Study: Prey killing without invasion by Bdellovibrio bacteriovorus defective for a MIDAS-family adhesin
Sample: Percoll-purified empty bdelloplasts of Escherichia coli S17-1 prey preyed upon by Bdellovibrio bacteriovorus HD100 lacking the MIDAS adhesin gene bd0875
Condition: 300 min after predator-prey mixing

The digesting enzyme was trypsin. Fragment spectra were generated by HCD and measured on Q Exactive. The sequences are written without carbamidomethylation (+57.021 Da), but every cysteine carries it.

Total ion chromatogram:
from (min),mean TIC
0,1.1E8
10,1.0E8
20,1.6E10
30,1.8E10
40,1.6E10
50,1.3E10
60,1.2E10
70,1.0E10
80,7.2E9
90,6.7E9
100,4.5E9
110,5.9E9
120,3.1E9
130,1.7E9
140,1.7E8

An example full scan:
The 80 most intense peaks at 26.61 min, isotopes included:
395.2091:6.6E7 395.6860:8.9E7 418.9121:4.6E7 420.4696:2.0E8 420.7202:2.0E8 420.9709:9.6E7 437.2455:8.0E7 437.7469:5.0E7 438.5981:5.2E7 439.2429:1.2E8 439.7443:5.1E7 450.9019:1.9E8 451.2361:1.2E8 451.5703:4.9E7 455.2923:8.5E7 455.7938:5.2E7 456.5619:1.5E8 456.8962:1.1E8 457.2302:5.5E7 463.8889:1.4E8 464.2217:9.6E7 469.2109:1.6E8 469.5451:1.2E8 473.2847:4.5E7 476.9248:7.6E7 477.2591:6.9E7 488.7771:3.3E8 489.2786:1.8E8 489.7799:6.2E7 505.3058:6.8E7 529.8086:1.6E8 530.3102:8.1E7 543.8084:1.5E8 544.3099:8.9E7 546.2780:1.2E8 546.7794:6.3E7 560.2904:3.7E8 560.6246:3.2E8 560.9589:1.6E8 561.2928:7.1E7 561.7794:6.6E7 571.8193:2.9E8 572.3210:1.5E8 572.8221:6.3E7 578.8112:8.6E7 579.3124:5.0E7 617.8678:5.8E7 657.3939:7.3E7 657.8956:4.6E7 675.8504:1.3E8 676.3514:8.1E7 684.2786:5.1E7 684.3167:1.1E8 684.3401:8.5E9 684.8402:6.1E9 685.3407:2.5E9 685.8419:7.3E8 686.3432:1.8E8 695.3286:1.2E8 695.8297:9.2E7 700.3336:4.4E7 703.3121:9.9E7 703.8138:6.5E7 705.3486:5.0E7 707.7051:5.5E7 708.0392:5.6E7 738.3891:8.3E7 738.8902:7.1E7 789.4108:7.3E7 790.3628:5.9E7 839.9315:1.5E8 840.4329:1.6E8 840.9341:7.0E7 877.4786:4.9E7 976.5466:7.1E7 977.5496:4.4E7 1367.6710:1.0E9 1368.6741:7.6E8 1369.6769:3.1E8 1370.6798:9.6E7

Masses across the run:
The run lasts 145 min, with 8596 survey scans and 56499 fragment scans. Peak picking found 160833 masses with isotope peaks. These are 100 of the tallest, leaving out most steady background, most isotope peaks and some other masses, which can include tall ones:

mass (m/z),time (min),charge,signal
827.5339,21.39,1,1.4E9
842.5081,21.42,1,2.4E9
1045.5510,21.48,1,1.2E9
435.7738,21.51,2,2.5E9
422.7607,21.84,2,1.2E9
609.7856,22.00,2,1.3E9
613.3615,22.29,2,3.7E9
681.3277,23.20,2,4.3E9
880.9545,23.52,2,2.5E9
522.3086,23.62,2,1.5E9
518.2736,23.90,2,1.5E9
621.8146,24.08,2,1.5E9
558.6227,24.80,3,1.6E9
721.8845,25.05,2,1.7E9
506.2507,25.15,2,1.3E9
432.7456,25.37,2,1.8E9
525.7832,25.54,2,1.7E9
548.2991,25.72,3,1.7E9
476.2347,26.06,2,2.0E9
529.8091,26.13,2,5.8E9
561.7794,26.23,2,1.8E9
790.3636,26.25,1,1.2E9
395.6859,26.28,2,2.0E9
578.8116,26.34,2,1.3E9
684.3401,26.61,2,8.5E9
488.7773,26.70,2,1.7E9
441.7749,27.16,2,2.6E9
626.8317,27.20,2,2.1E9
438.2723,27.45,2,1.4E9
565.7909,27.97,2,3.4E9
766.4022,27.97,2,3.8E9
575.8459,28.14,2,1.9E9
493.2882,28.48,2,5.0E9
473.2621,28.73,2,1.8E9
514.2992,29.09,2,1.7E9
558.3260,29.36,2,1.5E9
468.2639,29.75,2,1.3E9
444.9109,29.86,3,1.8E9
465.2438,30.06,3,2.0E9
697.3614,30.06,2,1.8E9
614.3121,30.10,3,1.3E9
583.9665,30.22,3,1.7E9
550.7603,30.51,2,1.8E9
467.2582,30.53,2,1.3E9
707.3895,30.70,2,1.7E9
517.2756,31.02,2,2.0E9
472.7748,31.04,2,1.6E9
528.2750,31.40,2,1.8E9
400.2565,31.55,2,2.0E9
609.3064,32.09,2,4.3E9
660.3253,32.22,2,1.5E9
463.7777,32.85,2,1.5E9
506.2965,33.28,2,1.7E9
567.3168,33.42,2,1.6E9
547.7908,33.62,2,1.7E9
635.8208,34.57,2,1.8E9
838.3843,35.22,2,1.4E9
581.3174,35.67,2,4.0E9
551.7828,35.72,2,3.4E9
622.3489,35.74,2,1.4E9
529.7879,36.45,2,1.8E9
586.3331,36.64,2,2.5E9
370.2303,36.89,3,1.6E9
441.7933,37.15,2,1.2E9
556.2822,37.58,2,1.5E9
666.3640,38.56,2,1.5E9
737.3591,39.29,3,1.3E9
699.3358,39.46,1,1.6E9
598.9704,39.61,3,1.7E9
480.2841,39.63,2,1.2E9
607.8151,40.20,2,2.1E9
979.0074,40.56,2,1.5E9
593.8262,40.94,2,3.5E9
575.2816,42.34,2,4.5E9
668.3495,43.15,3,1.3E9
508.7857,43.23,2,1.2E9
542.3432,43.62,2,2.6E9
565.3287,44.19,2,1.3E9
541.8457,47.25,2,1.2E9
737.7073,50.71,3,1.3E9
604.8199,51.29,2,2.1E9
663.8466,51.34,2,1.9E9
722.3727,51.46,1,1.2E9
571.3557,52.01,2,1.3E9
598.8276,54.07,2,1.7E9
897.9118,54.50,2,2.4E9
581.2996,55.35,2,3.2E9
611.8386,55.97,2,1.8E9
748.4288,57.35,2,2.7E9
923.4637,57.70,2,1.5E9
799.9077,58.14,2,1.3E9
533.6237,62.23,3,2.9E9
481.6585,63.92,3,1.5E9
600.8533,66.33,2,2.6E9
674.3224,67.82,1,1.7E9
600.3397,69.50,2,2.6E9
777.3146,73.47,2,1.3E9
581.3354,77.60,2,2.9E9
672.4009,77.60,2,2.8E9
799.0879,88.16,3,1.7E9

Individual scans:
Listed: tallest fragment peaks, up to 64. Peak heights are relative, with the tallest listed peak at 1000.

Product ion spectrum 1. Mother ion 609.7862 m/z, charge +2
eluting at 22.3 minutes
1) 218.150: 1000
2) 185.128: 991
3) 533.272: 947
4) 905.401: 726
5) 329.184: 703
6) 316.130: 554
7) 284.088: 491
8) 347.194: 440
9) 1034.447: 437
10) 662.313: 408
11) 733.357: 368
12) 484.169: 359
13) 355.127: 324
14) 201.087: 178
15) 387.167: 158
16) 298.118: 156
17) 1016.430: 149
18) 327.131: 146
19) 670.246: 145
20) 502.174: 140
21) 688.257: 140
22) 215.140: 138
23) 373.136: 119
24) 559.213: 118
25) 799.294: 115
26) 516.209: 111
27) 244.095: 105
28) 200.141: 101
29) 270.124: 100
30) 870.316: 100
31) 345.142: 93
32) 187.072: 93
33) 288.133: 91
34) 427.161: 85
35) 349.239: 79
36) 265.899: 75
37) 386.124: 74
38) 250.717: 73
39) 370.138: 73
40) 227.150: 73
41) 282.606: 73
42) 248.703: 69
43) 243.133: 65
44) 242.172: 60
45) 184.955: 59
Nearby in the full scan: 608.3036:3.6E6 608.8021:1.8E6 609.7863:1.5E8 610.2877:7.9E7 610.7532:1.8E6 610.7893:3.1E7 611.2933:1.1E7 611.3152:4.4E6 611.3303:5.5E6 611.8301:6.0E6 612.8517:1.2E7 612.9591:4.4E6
Peptide call: ALEGDAEWEAK
Probability: 99%
Alternative assignments: none
Peak labels: 185.128 is b2, 187.072 is internal EG, 200.141 is y2-H2O, 201.087 is internal AE, 215.140 is internal LE-CO, 218.150 is y2, 243.133 is internal LE, 244.095 is internal GDA, 288.133 is internal EW-CO, 298.118 is internal EW-H2O, 316.130 is internal EW, 329.184 is y3-H2O, 347.194 is y3, 373.136 is internal EGDA, 387.167 is internal AEW, 516.209 is internal AEWE, 533.272 is y4, 662.313 is y5, 733.357 is y6, 905.401 is y8, 1016.430 is y9-H2O, 1034.447 is y9

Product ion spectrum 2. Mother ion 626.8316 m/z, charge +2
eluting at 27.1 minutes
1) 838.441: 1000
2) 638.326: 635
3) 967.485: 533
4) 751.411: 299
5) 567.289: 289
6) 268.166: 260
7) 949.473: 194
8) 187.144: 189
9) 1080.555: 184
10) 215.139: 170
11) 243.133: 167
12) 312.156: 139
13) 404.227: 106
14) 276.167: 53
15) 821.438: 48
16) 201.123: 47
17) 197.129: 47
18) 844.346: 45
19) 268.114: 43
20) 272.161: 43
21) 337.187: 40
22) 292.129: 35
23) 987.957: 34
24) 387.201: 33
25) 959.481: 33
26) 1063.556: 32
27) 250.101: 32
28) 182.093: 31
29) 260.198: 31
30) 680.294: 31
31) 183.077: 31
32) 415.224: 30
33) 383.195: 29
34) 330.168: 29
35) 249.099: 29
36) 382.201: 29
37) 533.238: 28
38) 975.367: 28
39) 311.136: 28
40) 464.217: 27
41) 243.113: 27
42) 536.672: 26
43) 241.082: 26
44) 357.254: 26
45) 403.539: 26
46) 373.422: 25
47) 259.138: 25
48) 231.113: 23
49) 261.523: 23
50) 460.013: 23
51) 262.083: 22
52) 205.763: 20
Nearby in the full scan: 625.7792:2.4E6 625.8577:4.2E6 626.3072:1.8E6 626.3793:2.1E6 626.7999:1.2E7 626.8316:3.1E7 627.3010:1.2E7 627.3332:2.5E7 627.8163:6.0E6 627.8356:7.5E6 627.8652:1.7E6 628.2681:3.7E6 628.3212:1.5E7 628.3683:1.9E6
Peptide call: ATLESIAYQTR
Probability: 99%
Alternative assignments: none
Peak labels: 187.144 is internal TL-CO, 197.129 is internal TL-H2O, 201.123 is internal SI, 215.139 is internal TL, 243.133 is internal LE, 259.138 is y2-NH3, 268.166 is b3-H2O, 272.161 is internal SIA, 276.167 is y2, 292.129 is internal YQ, 312.156 is internal LES-H2O, 330.168 is internal LES, 387.201 is y3-NH3, 404.227 is y3, 464.217 is internal AYQT, 567.289 is y4, 638.326 is y5, 751.411 is y6, 838.441 is y7, 949.473 is y8-H2O, 959.481 is b9-H2O, 967.485 is y8

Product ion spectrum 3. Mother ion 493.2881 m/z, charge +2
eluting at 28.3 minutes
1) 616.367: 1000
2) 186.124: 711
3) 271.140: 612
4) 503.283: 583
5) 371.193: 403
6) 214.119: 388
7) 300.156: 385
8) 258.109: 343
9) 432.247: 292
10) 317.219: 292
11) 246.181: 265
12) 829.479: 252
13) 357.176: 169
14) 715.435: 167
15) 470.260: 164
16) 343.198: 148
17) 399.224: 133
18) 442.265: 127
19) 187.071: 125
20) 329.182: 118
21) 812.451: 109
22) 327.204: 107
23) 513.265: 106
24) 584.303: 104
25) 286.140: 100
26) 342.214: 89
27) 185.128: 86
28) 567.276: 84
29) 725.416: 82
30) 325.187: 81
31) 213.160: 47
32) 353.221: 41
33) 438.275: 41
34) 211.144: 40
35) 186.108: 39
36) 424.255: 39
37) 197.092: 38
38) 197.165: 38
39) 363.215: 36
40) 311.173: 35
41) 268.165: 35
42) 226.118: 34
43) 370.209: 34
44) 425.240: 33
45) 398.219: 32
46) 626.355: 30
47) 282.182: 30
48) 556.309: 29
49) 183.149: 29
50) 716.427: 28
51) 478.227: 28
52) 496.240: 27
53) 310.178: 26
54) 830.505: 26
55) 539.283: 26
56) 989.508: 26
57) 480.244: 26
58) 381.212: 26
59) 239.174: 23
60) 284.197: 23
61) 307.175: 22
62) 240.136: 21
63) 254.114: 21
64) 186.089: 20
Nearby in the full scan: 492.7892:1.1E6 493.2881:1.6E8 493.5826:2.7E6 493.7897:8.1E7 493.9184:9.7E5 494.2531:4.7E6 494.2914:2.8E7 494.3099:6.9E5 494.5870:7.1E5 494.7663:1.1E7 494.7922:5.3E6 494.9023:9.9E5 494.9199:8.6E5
Peptide call: GVNVLADAVK
Probability: 99%
Alternative assignments: none
Peak labels: 185.128 is internal LA, 186.124 is internal VN-CO, 187.071 is internal AD, 213.160 is internal VL, 214.119 is internal VN, 246.181 is y2, 254.114 is b3-NH3, 258.109 is internal ADA, 271.140 is b3, 284.197 is internal VLA, 286.140 is internal DAV, 300.156 is internal LAD, 317.219 is y3, 327.204 is internal NVL, 342.214 is a4, 357.176 is internal ADAV, 370.209 is b4, 371.193 is internal LADA, 399.224 is internal VLAD, 432.247 is y4, 503.283 is y5, 616.367 is y6, 715.435 is y7, 812.451 is y8-NH3, 829.479 is y8

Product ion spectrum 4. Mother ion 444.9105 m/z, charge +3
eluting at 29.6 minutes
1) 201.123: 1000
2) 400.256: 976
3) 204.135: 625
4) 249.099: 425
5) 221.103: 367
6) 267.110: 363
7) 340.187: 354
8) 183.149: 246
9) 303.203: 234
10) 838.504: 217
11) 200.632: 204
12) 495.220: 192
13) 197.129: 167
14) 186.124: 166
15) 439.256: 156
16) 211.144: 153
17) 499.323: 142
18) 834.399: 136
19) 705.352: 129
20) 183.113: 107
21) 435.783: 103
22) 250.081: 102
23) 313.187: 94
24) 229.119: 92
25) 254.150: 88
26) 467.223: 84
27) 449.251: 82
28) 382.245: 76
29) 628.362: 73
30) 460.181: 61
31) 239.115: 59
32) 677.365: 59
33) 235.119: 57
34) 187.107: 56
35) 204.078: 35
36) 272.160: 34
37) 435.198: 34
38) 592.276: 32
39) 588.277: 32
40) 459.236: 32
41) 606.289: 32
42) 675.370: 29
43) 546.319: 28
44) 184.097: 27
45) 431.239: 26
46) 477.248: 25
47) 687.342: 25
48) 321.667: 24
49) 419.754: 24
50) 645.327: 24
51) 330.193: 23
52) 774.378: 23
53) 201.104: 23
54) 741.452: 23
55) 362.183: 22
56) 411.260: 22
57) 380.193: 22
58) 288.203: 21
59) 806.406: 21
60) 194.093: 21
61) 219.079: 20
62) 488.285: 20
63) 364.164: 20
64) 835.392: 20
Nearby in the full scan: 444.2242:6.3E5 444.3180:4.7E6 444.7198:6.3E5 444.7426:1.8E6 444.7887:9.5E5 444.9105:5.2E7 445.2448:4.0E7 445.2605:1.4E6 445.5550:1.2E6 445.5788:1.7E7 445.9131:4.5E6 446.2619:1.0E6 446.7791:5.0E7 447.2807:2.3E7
Peptide call: DLEHPIEVPVGK
Probability: 99%
Alternative assignments: none
Peak labels: 183.149 is internal PI-CO, 186.124 is y2-H2O, 187.107 is y2-NH3, 197.129 is internal VP, 200.632 is y4^2, 201.123 is a2, 204.135 is y2, 211.144 is internal PI, 229.119 is b2, 235.119 is internal HP, 239.115 is internal EH-CO, 249.099 is internal EH-H2O, 254.150 is internal PVG, 267.110 is internal EH, 303.203 is y3, 340.187 is internal PIE, 362.183 is internal LEH-H2O, 364.164 is internal EHP, 380.193 is internal LEH, 382.245 is y4-H2O, 400.256 is y4, 419.754 is y8^2, 439.256 is internal PIEV, 467.223 is a4, 477.248 is internal LEHP, 488.285 is y9^2, 495.220 is b4, 499.323 is y5, 592.276 is b5, 628.362 is y6, 677.365 is a6, 687.342 is b6-H2O, 705.352 is b6, 741.452 is y7, 806.406 is a7, 834.399 is b7, 838.504 is y8

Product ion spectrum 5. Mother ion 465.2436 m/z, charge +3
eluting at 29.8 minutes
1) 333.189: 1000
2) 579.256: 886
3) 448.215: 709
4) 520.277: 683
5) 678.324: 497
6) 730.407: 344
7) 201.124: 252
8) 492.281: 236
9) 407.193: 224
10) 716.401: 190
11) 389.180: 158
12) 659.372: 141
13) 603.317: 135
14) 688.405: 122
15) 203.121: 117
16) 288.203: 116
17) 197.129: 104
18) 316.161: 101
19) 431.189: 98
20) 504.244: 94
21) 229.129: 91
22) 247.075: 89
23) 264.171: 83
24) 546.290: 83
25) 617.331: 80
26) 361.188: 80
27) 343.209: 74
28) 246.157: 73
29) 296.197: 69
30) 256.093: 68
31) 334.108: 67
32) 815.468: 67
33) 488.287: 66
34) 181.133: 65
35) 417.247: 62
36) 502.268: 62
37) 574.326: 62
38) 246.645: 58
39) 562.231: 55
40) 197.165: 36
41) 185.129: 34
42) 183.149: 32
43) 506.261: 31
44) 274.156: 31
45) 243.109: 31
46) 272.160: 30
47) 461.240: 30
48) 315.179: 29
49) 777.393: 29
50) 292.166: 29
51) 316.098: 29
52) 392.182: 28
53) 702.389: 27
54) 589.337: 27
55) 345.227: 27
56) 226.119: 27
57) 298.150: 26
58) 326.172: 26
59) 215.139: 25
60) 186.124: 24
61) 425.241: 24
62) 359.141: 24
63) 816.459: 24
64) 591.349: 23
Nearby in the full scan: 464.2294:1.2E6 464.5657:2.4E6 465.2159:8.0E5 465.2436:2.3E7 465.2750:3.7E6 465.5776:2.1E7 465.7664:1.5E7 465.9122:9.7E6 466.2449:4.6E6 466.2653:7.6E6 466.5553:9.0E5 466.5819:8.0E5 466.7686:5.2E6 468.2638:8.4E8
Peptide call: KYDIPVVMDSAR
Probability: 99%
Alternative assignments: none
Peak labels: 197.129 is internal PV, 229.129 is y2-NH3, 246.157 is y2, 247.075 is internal MD, 264.171 is a2, 274.156 is b2-H2O, 292.166 is b2, 296.197 is internal PVV, 315.179 is y3-H2O, 316.098 is internal MDS-H2O, 316.161 is y3-NH3, 326.172 is internal DIP, 333.189 is y3, 334.108 is internal MDS, 389.180 is b3-H2O, 392.182 is internal YDI, 407.193 is b3, 425.241 is internal DIPV, 431.189 is y4-NH3, 448.215 is y4, 492.281 is a4, 502.268 is b4-H2O, 520.277 is b4, 562.231 is y5-NH3, 579.256 is y5, 589.337 is a5, 617.331 is b5, 678.324 is y6, 688.405 is a6, 716.401 is b6, 777.393 is y7, 815.468 is b7
Probable second peptide in the scan: SLALEIER, charge 2, m/z 465.77; its peaks: 201.124 is b2, 272.160 is b3, 417.247 is y3, 546.290 is y4, 659.372 is y5, 730.407 is y6

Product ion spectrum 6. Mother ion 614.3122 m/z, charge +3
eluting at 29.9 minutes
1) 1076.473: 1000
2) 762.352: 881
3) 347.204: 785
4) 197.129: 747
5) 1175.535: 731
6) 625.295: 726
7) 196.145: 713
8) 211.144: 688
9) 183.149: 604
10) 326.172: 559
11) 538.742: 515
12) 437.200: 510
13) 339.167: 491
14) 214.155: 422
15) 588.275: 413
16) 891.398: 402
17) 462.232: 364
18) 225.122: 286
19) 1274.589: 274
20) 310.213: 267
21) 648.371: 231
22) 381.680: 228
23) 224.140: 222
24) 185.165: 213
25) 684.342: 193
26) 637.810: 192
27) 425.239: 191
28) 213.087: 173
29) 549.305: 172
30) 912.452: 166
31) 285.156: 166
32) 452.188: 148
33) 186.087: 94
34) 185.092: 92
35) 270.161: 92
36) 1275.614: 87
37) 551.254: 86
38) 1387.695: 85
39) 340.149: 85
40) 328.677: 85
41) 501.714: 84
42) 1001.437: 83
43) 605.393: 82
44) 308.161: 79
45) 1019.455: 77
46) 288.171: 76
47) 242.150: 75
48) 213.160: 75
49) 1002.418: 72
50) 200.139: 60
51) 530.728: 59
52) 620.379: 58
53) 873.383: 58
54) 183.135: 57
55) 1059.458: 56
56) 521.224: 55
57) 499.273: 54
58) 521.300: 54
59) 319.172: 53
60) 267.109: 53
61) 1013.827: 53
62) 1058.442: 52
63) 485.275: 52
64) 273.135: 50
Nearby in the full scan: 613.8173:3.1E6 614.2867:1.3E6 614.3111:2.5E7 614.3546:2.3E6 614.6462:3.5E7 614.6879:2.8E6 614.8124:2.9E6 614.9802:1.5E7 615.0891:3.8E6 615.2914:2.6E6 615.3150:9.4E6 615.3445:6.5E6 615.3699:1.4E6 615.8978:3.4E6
Peptide call: QLDPLVVGQEHYDTAR
Probability: 99%
Alternative assignments: none
Peak labels: 183.149 is internal PL-CO, 185.092 is internal DP-CO, 185.165 is internal LV-CO, 186.087 is internal GQ, 211.144 is internal PL, 213.087 is internal DP, 213.160 is internal LV, 214.155 is a2, 224.140 is b2-H2O, 225.122 is b2-NH3, 242.150 is b2, 267.109 is internal EH, 285.156 is internal VGQ, 310.213 is internal PLV, 326.172 is internal LDP, 339.167 is b3-H2O, 340.149 is b3-NH3, 347.204 is y3, 381.680 is y6^2, 425.239 is internal DPLV, 437.200 is b4-NH3, 452.188 is internal GQEH, 462.232 is y4, 501.714 is y8-NH3^2, 538.742 is y9^2, 549.305 is b5-H2O, 588.275 is y10^2, 625.295 is y5, 637.810 is y11^2, 648.371 is b6-H2O, 762.352 is y6, 873.383 is y7-H2O, 891.398 is y7, 1001.437 is y8-H2O, 1002.418 is y8-NH3, 1019.455 is y8, 1059.458 is y9-NH3, 1076.473 is y9, 1175.535 is y10, 1387.695 is y12

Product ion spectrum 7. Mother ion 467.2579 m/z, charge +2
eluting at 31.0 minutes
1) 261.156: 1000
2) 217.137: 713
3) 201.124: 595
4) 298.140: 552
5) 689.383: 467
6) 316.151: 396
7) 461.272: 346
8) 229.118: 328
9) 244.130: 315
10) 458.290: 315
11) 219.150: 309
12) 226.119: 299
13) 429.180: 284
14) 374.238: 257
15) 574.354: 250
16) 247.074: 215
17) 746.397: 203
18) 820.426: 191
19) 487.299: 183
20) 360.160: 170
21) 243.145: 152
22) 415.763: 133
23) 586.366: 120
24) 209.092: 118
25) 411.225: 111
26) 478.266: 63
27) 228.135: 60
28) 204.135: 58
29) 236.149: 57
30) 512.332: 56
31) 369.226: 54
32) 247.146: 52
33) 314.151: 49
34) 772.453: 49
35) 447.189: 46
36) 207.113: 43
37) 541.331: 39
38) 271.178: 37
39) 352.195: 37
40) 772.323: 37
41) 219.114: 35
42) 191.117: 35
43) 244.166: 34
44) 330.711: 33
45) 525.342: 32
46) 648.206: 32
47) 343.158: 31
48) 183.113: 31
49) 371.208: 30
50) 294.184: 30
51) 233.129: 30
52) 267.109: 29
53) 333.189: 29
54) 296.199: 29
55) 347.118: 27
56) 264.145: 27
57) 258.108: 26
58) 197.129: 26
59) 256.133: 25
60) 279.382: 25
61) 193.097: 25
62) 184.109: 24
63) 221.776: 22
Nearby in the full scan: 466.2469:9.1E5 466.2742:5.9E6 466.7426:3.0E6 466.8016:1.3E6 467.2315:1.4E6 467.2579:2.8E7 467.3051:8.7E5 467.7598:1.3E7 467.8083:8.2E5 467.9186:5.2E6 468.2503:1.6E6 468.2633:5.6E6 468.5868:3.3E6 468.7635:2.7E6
Peptide call: LMDLSINK
Probability: 99%
Alternative assignments: none
Peak labels: 217.137 is a2, 243.145 is y2-H2O, 244.130 is y2-NH3, 261.156 is y2, 298.140 is internal DLS-H2O, 316.151 is internal DLS, 360.160 is b3, 374.238 is y3, 447.189 is internal MDLS, 461.272 is y4, 574.354 is y5, 689.383 is y6, 820.426 is y7

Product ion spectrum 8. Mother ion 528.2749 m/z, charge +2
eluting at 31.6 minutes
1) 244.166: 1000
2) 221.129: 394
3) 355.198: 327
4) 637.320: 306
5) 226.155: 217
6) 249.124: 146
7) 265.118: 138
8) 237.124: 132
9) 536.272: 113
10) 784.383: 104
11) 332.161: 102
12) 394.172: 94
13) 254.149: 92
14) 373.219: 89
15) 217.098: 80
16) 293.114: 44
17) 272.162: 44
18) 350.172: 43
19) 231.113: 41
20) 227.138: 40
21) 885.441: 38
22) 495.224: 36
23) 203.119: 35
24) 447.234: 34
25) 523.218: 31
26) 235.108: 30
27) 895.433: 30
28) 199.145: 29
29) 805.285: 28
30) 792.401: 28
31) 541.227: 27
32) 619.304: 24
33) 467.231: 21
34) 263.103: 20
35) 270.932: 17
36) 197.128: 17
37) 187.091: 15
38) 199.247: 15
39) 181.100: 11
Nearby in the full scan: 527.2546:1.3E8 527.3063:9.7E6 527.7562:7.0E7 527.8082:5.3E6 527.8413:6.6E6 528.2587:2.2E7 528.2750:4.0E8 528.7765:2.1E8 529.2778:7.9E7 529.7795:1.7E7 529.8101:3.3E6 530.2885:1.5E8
Peptide call: GLTFTYEPK
Probability: 99%
Alternative assignments: none
Peak labels: 221.129 is internal TF-CO, 226.155 is y2-H2O, 227.138 is y2-NH3, 231.113 is internal TF-H2O, 237.124 is internal TY-CO, 244.166 is y2, 249.124 is internal TF, 254.149 is b3-H2O, 265.118 is internal TY, 272.162 is b3, 293.114 is internal YE, 332.161 is internal TFT-H2O, 350.172 is internal TFT, 355.198 is y3-H2O, 536.272 is y4, 541.227 is internal FTYE, 619.304 is y5-H2O, 637.320 is y5, 784.383 is y6, 885.441 is y7

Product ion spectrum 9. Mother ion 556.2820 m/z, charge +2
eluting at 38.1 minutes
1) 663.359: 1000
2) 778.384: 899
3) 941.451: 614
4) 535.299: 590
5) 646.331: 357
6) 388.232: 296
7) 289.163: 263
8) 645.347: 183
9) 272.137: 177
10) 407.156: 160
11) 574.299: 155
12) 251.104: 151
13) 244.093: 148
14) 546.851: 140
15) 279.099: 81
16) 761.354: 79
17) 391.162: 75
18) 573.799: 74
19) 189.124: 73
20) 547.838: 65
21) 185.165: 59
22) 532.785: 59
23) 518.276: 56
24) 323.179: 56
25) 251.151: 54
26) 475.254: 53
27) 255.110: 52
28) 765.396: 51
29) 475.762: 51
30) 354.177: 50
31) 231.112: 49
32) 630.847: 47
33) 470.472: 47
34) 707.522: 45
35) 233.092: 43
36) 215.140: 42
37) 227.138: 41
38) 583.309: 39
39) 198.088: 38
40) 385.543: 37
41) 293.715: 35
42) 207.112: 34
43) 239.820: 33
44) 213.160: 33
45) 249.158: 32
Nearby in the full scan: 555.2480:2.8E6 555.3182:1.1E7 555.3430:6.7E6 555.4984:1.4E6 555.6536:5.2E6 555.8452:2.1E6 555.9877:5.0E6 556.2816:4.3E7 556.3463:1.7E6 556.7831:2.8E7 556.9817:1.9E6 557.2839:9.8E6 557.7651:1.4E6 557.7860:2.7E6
Peptide call: GIYDQFVNR
Probability: 99%
Alternative assignments: none
Peak labels: 244.093 is internal DQ, 251.104 is internal YD-CO, 272.137 is y2-NH3, 279.099 is internal YD, 289.163 is y2, 388.232 is y3, 391.162 is internal DQF, 407.156 is internal YDQ, 518.276 is y4-NH3, 535.299 is y4, 646.331 is y5-NH3, 663.359 is y5, 761.354 is y6-NH3, 778.384 is y6, 941.451 is y7

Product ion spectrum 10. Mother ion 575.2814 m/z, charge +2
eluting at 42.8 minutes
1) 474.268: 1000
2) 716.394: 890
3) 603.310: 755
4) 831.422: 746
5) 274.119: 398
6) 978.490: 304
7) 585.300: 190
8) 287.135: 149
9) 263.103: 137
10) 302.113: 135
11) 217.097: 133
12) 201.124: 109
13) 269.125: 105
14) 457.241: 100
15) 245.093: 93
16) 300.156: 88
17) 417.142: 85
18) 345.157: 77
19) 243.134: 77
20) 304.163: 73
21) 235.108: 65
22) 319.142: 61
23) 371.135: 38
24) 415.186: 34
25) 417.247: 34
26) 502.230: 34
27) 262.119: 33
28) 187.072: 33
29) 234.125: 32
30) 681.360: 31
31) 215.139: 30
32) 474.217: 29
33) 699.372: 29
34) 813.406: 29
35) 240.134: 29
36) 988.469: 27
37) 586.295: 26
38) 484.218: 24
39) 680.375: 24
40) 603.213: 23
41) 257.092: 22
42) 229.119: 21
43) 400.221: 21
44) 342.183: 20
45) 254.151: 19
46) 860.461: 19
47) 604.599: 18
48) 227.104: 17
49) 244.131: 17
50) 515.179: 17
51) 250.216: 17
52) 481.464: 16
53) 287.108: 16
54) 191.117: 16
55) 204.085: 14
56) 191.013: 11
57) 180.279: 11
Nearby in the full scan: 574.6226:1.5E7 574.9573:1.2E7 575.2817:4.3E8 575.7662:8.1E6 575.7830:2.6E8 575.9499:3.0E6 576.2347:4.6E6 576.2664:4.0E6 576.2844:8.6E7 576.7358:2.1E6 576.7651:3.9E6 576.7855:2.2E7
Peptide call: GNFDLEGLER
Probability: 99%
Alternative assignments: none
Peak labels: 187.072 is internal EG, 201.124 is internal DL-CO, 215.139 is internal LE-CO, 229.119 is internal DL, 234.125 is internal NF-CO, 235.108 is internal FD-CO, 243.134 is internal LE, 262.119 is internal NF, 263.103 is internal FD, 287.135 is y2-NH3, 300.156 is internal LEG, 302.113 is b3-NH3, 304.163 is y2, 319.142 is b3, 400.221 is y3-NH3, 415.186 is internal DLEG, 417.142 is b4-NH3, 417.247 is y3, 457.241 is y4-NH3, 474.268 is y4, 585.300 is y5-H2O, 603.310 is y5, 699.372 is y6-NH3, 716.394 is y6, 813.406 is y7-H2O, 831.422 is y7, 978.490 is y8

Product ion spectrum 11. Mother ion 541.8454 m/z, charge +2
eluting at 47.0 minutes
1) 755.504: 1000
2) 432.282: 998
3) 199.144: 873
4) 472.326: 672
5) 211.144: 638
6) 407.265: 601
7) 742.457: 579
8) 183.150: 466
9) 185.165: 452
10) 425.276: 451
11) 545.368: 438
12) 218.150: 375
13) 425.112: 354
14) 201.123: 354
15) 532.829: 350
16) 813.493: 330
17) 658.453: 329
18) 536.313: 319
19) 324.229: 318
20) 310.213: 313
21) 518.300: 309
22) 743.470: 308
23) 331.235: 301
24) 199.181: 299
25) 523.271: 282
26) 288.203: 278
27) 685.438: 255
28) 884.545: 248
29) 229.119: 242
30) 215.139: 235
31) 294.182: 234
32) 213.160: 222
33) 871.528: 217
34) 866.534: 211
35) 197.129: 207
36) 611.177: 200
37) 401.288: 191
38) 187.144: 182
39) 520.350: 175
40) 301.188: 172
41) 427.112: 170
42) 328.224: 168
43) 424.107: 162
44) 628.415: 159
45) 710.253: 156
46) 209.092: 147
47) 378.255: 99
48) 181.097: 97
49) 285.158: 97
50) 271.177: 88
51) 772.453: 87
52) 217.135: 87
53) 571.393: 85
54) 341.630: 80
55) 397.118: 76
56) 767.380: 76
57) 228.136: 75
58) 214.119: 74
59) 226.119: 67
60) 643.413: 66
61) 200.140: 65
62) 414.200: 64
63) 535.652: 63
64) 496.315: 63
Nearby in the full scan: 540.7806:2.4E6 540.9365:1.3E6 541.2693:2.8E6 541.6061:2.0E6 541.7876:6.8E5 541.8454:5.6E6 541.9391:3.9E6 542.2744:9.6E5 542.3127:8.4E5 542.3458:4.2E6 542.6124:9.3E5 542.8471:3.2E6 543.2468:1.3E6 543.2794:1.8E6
Peptide call: VVEPLITLAK
Probability: 99%
Alternative assignments: none
Peak labels: 199.144 is b2, 200.140 is y2-H2O, 201.123 is y2-NH3, 218.150 is y2, 310.213 is internal LIT-H2O, 324.229 is internal PLI, 328.224 is internal LIT, 331.235 is y3, 378.255 is y7^2, 425.276 is internal PLIT, 432.282 is y4, 545.368 is y5, 658.453 is y6, 755.504 is y7, 866.534 is y8-H2O, 884.545 is y8

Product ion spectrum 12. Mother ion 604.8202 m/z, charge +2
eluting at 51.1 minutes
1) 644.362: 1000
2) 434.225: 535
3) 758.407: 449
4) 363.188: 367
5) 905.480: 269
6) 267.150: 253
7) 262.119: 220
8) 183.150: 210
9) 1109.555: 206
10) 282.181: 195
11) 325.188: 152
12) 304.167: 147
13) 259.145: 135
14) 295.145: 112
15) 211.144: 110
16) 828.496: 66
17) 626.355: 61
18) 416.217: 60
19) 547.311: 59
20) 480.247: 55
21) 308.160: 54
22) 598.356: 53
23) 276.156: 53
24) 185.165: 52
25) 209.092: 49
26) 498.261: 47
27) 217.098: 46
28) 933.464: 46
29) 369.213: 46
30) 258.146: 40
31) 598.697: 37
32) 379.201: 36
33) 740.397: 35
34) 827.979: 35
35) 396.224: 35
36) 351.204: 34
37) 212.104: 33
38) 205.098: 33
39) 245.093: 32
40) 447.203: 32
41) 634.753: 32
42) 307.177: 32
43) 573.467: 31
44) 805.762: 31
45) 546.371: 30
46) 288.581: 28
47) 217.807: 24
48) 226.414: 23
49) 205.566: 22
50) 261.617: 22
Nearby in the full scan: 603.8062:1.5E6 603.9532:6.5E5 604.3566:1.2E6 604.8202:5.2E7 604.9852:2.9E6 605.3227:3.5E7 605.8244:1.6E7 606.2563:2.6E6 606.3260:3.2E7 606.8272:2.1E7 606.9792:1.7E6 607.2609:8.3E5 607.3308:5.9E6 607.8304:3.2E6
Peptide call: VGFFNPIASEK
Probability: 99%
Alternative assignments: none
Peak labels: 183.150 is internal PI-CO, 205.098 is internal GF, 211.144 is internal PI, 212.104 is internal NP, 258.146 is y2-H2O, 262.119 is internal FN, 267.150 is internal FF-CO, 276.156 is y2, 282.181 is internal PIA, 295.145 is internal FF, 304.167 is b3, 325.188 is internal NPI, 363.188 is y3, 369.213 is internal PIAS, 396.224 is internal NPIA, 416.217 is y4-H2O, 434.225 is y4, 498.261 is internal PIASE, 547.311 is y5, 626.355 is y6-H2O, 644.362 is y6, 740.397 is y7-H2O, 758.407 is y7, 905.480 is y8, 1109.555 is y10

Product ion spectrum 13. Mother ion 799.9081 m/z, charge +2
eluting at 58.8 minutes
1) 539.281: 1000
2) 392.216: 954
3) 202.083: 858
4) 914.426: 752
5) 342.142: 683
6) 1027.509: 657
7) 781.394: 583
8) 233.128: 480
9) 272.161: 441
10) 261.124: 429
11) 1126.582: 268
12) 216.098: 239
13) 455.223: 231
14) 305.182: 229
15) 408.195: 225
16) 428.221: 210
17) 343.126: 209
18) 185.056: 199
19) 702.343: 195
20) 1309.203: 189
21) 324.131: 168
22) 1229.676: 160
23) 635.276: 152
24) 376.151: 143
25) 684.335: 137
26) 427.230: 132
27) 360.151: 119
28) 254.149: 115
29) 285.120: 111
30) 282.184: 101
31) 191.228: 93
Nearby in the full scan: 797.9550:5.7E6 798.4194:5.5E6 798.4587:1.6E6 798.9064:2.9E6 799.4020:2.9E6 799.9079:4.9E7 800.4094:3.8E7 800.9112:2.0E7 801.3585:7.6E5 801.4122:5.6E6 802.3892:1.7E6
Peptide call: SNTGLVLDPYFSGTK
Probability: 50%
Alternative assignments: SNTGLVIDPYFSGTK (50%)
I/L variants: identical fragment masses.
Peak labels for the leading candidate: 185.056 is b2-NH3, 202.083 is b2, 216.098 is internal NT, 233.128 is internal PY-CO, 254.149 is internal TGL-H2O, 261.124 is internal PY, 272.161 is internal TGL, 285.120 is b3-H2O, 305.182 is y3, 342.142 is b4-H2O, 343.126 is b4-NH3, 360.151 is b4, 376.151 is internal DPY, 392.216 is y4, 408.195 is internal PYF, 455.223 is b5-H2O, 539.281 is y5, 684.335 is y6-H2O, 702.343 is y6, 781.394 is y7-H2O, 914.426 is y8, 1027.509 is y9, 1126.582 is y10

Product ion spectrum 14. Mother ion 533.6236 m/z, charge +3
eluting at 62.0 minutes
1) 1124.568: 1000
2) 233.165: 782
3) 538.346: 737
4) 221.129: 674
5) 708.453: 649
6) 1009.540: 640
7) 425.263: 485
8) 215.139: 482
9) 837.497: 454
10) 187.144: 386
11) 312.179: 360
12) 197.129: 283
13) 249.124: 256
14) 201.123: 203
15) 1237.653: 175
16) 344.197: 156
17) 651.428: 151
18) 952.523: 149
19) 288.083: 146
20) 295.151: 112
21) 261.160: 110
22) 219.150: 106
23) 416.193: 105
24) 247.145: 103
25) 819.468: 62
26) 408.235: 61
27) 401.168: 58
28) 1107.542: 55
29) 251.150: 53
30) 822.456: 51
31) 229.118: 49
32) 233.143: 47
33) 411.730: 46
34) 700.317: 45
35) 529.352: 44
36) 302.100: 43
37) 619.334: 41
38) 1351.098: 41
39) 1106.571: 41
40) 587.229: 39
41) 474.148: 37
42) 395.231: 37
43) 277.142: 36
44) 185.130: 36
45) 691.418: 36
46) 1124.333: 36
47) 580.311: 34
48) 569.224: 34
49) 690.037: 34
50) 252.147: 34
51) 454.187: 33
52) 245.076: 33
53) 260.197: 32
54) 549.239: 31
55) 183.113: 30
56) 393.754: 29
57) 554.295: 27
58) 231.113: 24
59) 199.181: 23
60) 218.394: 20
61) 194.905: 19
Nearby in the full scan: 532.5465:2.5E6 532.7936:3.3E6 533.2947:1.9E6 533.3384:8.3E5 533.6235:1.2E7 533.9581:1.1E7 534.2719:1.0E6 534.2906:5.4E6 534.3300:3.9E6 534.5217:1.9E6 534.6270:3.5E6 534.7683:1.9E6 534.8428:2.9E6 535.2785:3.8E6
Peptide call: ITFIDGDEGILLHR
Probability: 99%
Alternative assignments: none
Peak labels: 187.144 is a2, 197.129 is b2-H2O, 201.123 is internal ID-CO, 215.139 is b2, 221.129 is internal TF-CO, 229.118 is internal ID, 231.113 is internal TF-H2O, 245.076 is internal DE, 249.124 is internal TF, 251.150 is internal LH, 261.160 is y4-NH3^2, 288.083 is internal DGD, 295.151 is y2-NH3, 302.100 is internal GDE, 312.179 is y2, 344.197 is b3-H2O, 401.168 is internal IDGD, 408.235 is y3-NH3, 425.263 is y3, 538.346 is y4, 619.334 is y11^2, 651.428 is y5, 691.418 is y6-NH3, 708.453 is y6, 837.497 is y7, 952.523 is y8, 1009.540 is y9, 1106.571 is y10-H2O, 1107.542 is y10-NH3, 1124.568 is y10, 1237.653 is y11

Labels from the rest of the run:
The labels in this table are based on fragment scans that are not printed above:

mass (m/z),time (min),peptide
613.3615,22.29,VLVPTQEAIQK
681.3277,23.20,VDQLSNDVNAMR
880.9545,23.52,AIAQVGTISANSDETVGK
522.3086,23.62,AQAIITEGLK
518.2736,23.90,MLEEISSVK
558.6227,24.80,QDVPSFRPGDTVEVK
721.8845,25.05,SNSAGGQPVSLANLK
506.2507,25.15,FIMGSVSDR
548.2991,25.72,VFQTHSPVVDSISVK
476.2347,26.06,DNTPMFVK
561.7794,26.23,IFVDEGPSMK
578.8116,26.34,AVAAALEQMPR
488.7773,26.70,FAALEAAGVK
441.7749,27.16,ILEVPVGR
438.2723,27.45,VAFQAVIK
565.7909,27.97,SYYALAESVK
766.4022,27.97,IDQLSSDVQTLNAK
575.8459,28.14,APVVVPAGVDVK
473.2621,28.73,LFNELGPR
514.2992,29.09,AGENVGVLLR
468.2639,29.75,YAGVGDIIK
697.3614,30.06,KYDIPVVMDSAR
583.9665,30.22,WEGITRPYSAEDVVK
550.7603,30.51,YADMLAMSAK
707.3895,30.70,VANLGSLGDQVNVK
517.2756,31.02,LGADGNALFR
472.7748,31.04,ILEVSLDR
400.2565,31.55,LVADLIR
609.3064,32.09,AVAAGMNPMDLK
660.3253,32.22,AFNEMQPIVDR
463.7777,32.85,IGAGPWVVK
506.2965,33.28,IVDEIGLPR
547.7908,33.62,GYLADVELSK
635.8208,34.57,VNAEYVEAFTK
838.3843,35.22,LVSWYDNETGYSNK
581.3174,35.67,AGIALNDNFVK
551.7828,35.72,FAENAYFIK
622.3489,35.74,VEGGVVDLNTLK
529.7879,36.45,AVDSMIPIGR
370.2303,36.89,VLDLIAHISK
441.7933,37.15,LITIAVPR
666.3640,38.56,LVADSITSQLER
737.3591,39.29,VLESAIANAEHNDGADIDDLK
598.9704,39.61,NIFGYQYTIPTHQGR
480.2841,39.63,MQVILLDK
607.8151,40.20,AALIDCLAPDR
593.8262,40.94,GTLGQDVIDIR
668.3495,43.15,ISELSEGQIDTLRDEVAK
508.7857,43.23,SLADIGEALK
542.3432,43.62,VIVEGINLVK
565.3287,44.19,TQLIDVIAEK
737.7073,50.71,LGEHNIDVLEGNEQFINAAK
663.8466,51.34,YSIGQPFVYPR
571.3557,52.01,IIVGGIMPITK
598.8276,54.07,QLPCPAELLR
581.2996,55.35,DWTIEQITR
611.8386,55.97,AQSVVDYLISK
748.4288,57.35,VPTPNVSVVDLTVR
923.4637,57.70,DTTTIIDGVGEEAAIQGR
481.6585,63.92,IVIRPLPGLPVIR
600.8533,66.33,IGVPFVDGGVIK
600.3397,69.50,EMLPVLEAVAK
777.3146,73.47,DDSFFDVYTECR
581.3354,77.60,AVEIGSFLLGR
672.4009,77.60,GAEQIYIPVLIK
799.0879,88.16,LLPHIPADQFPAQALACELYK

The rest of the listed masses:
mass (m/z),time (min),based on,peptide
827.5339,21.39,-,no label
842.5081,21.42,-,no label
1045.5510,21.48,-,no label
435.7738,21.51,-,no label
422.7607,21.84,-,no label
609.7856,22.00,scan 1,ALEGDAEWEAK
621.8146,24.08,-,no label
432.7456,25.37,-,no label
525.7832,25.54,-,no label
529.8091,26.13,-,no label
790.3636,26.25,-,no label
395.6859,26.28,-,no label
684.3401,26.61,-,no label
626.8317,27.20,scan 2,ATLESIAYQTR
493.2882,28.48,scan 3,GVNVLADAVK
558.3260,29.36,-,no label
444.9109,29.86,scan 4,DLEHPIEVPVGK
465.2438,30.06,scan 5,KYDIPVVMDSAR
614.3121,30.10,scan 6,QLDPLVVGQEHYDTAR
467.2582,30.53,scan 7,LMDLSINK
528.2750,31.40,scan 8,GLTFTYEPK
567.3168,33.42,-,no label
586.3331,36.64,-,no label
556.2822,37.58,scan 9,GIYDQFVNR
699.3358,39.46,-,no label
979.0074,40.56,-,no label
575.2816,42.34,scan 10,GNFDLEGLER
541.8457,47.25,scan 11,VVEPLITLAK
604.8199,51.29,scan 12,VGFFNPIASEK
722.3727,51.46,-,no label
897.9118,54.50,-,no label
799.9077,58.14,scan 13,SNTGLVLDPYFSGTK (I or L uncertain)
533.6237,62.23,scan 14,ITFIDGDEGILLHR
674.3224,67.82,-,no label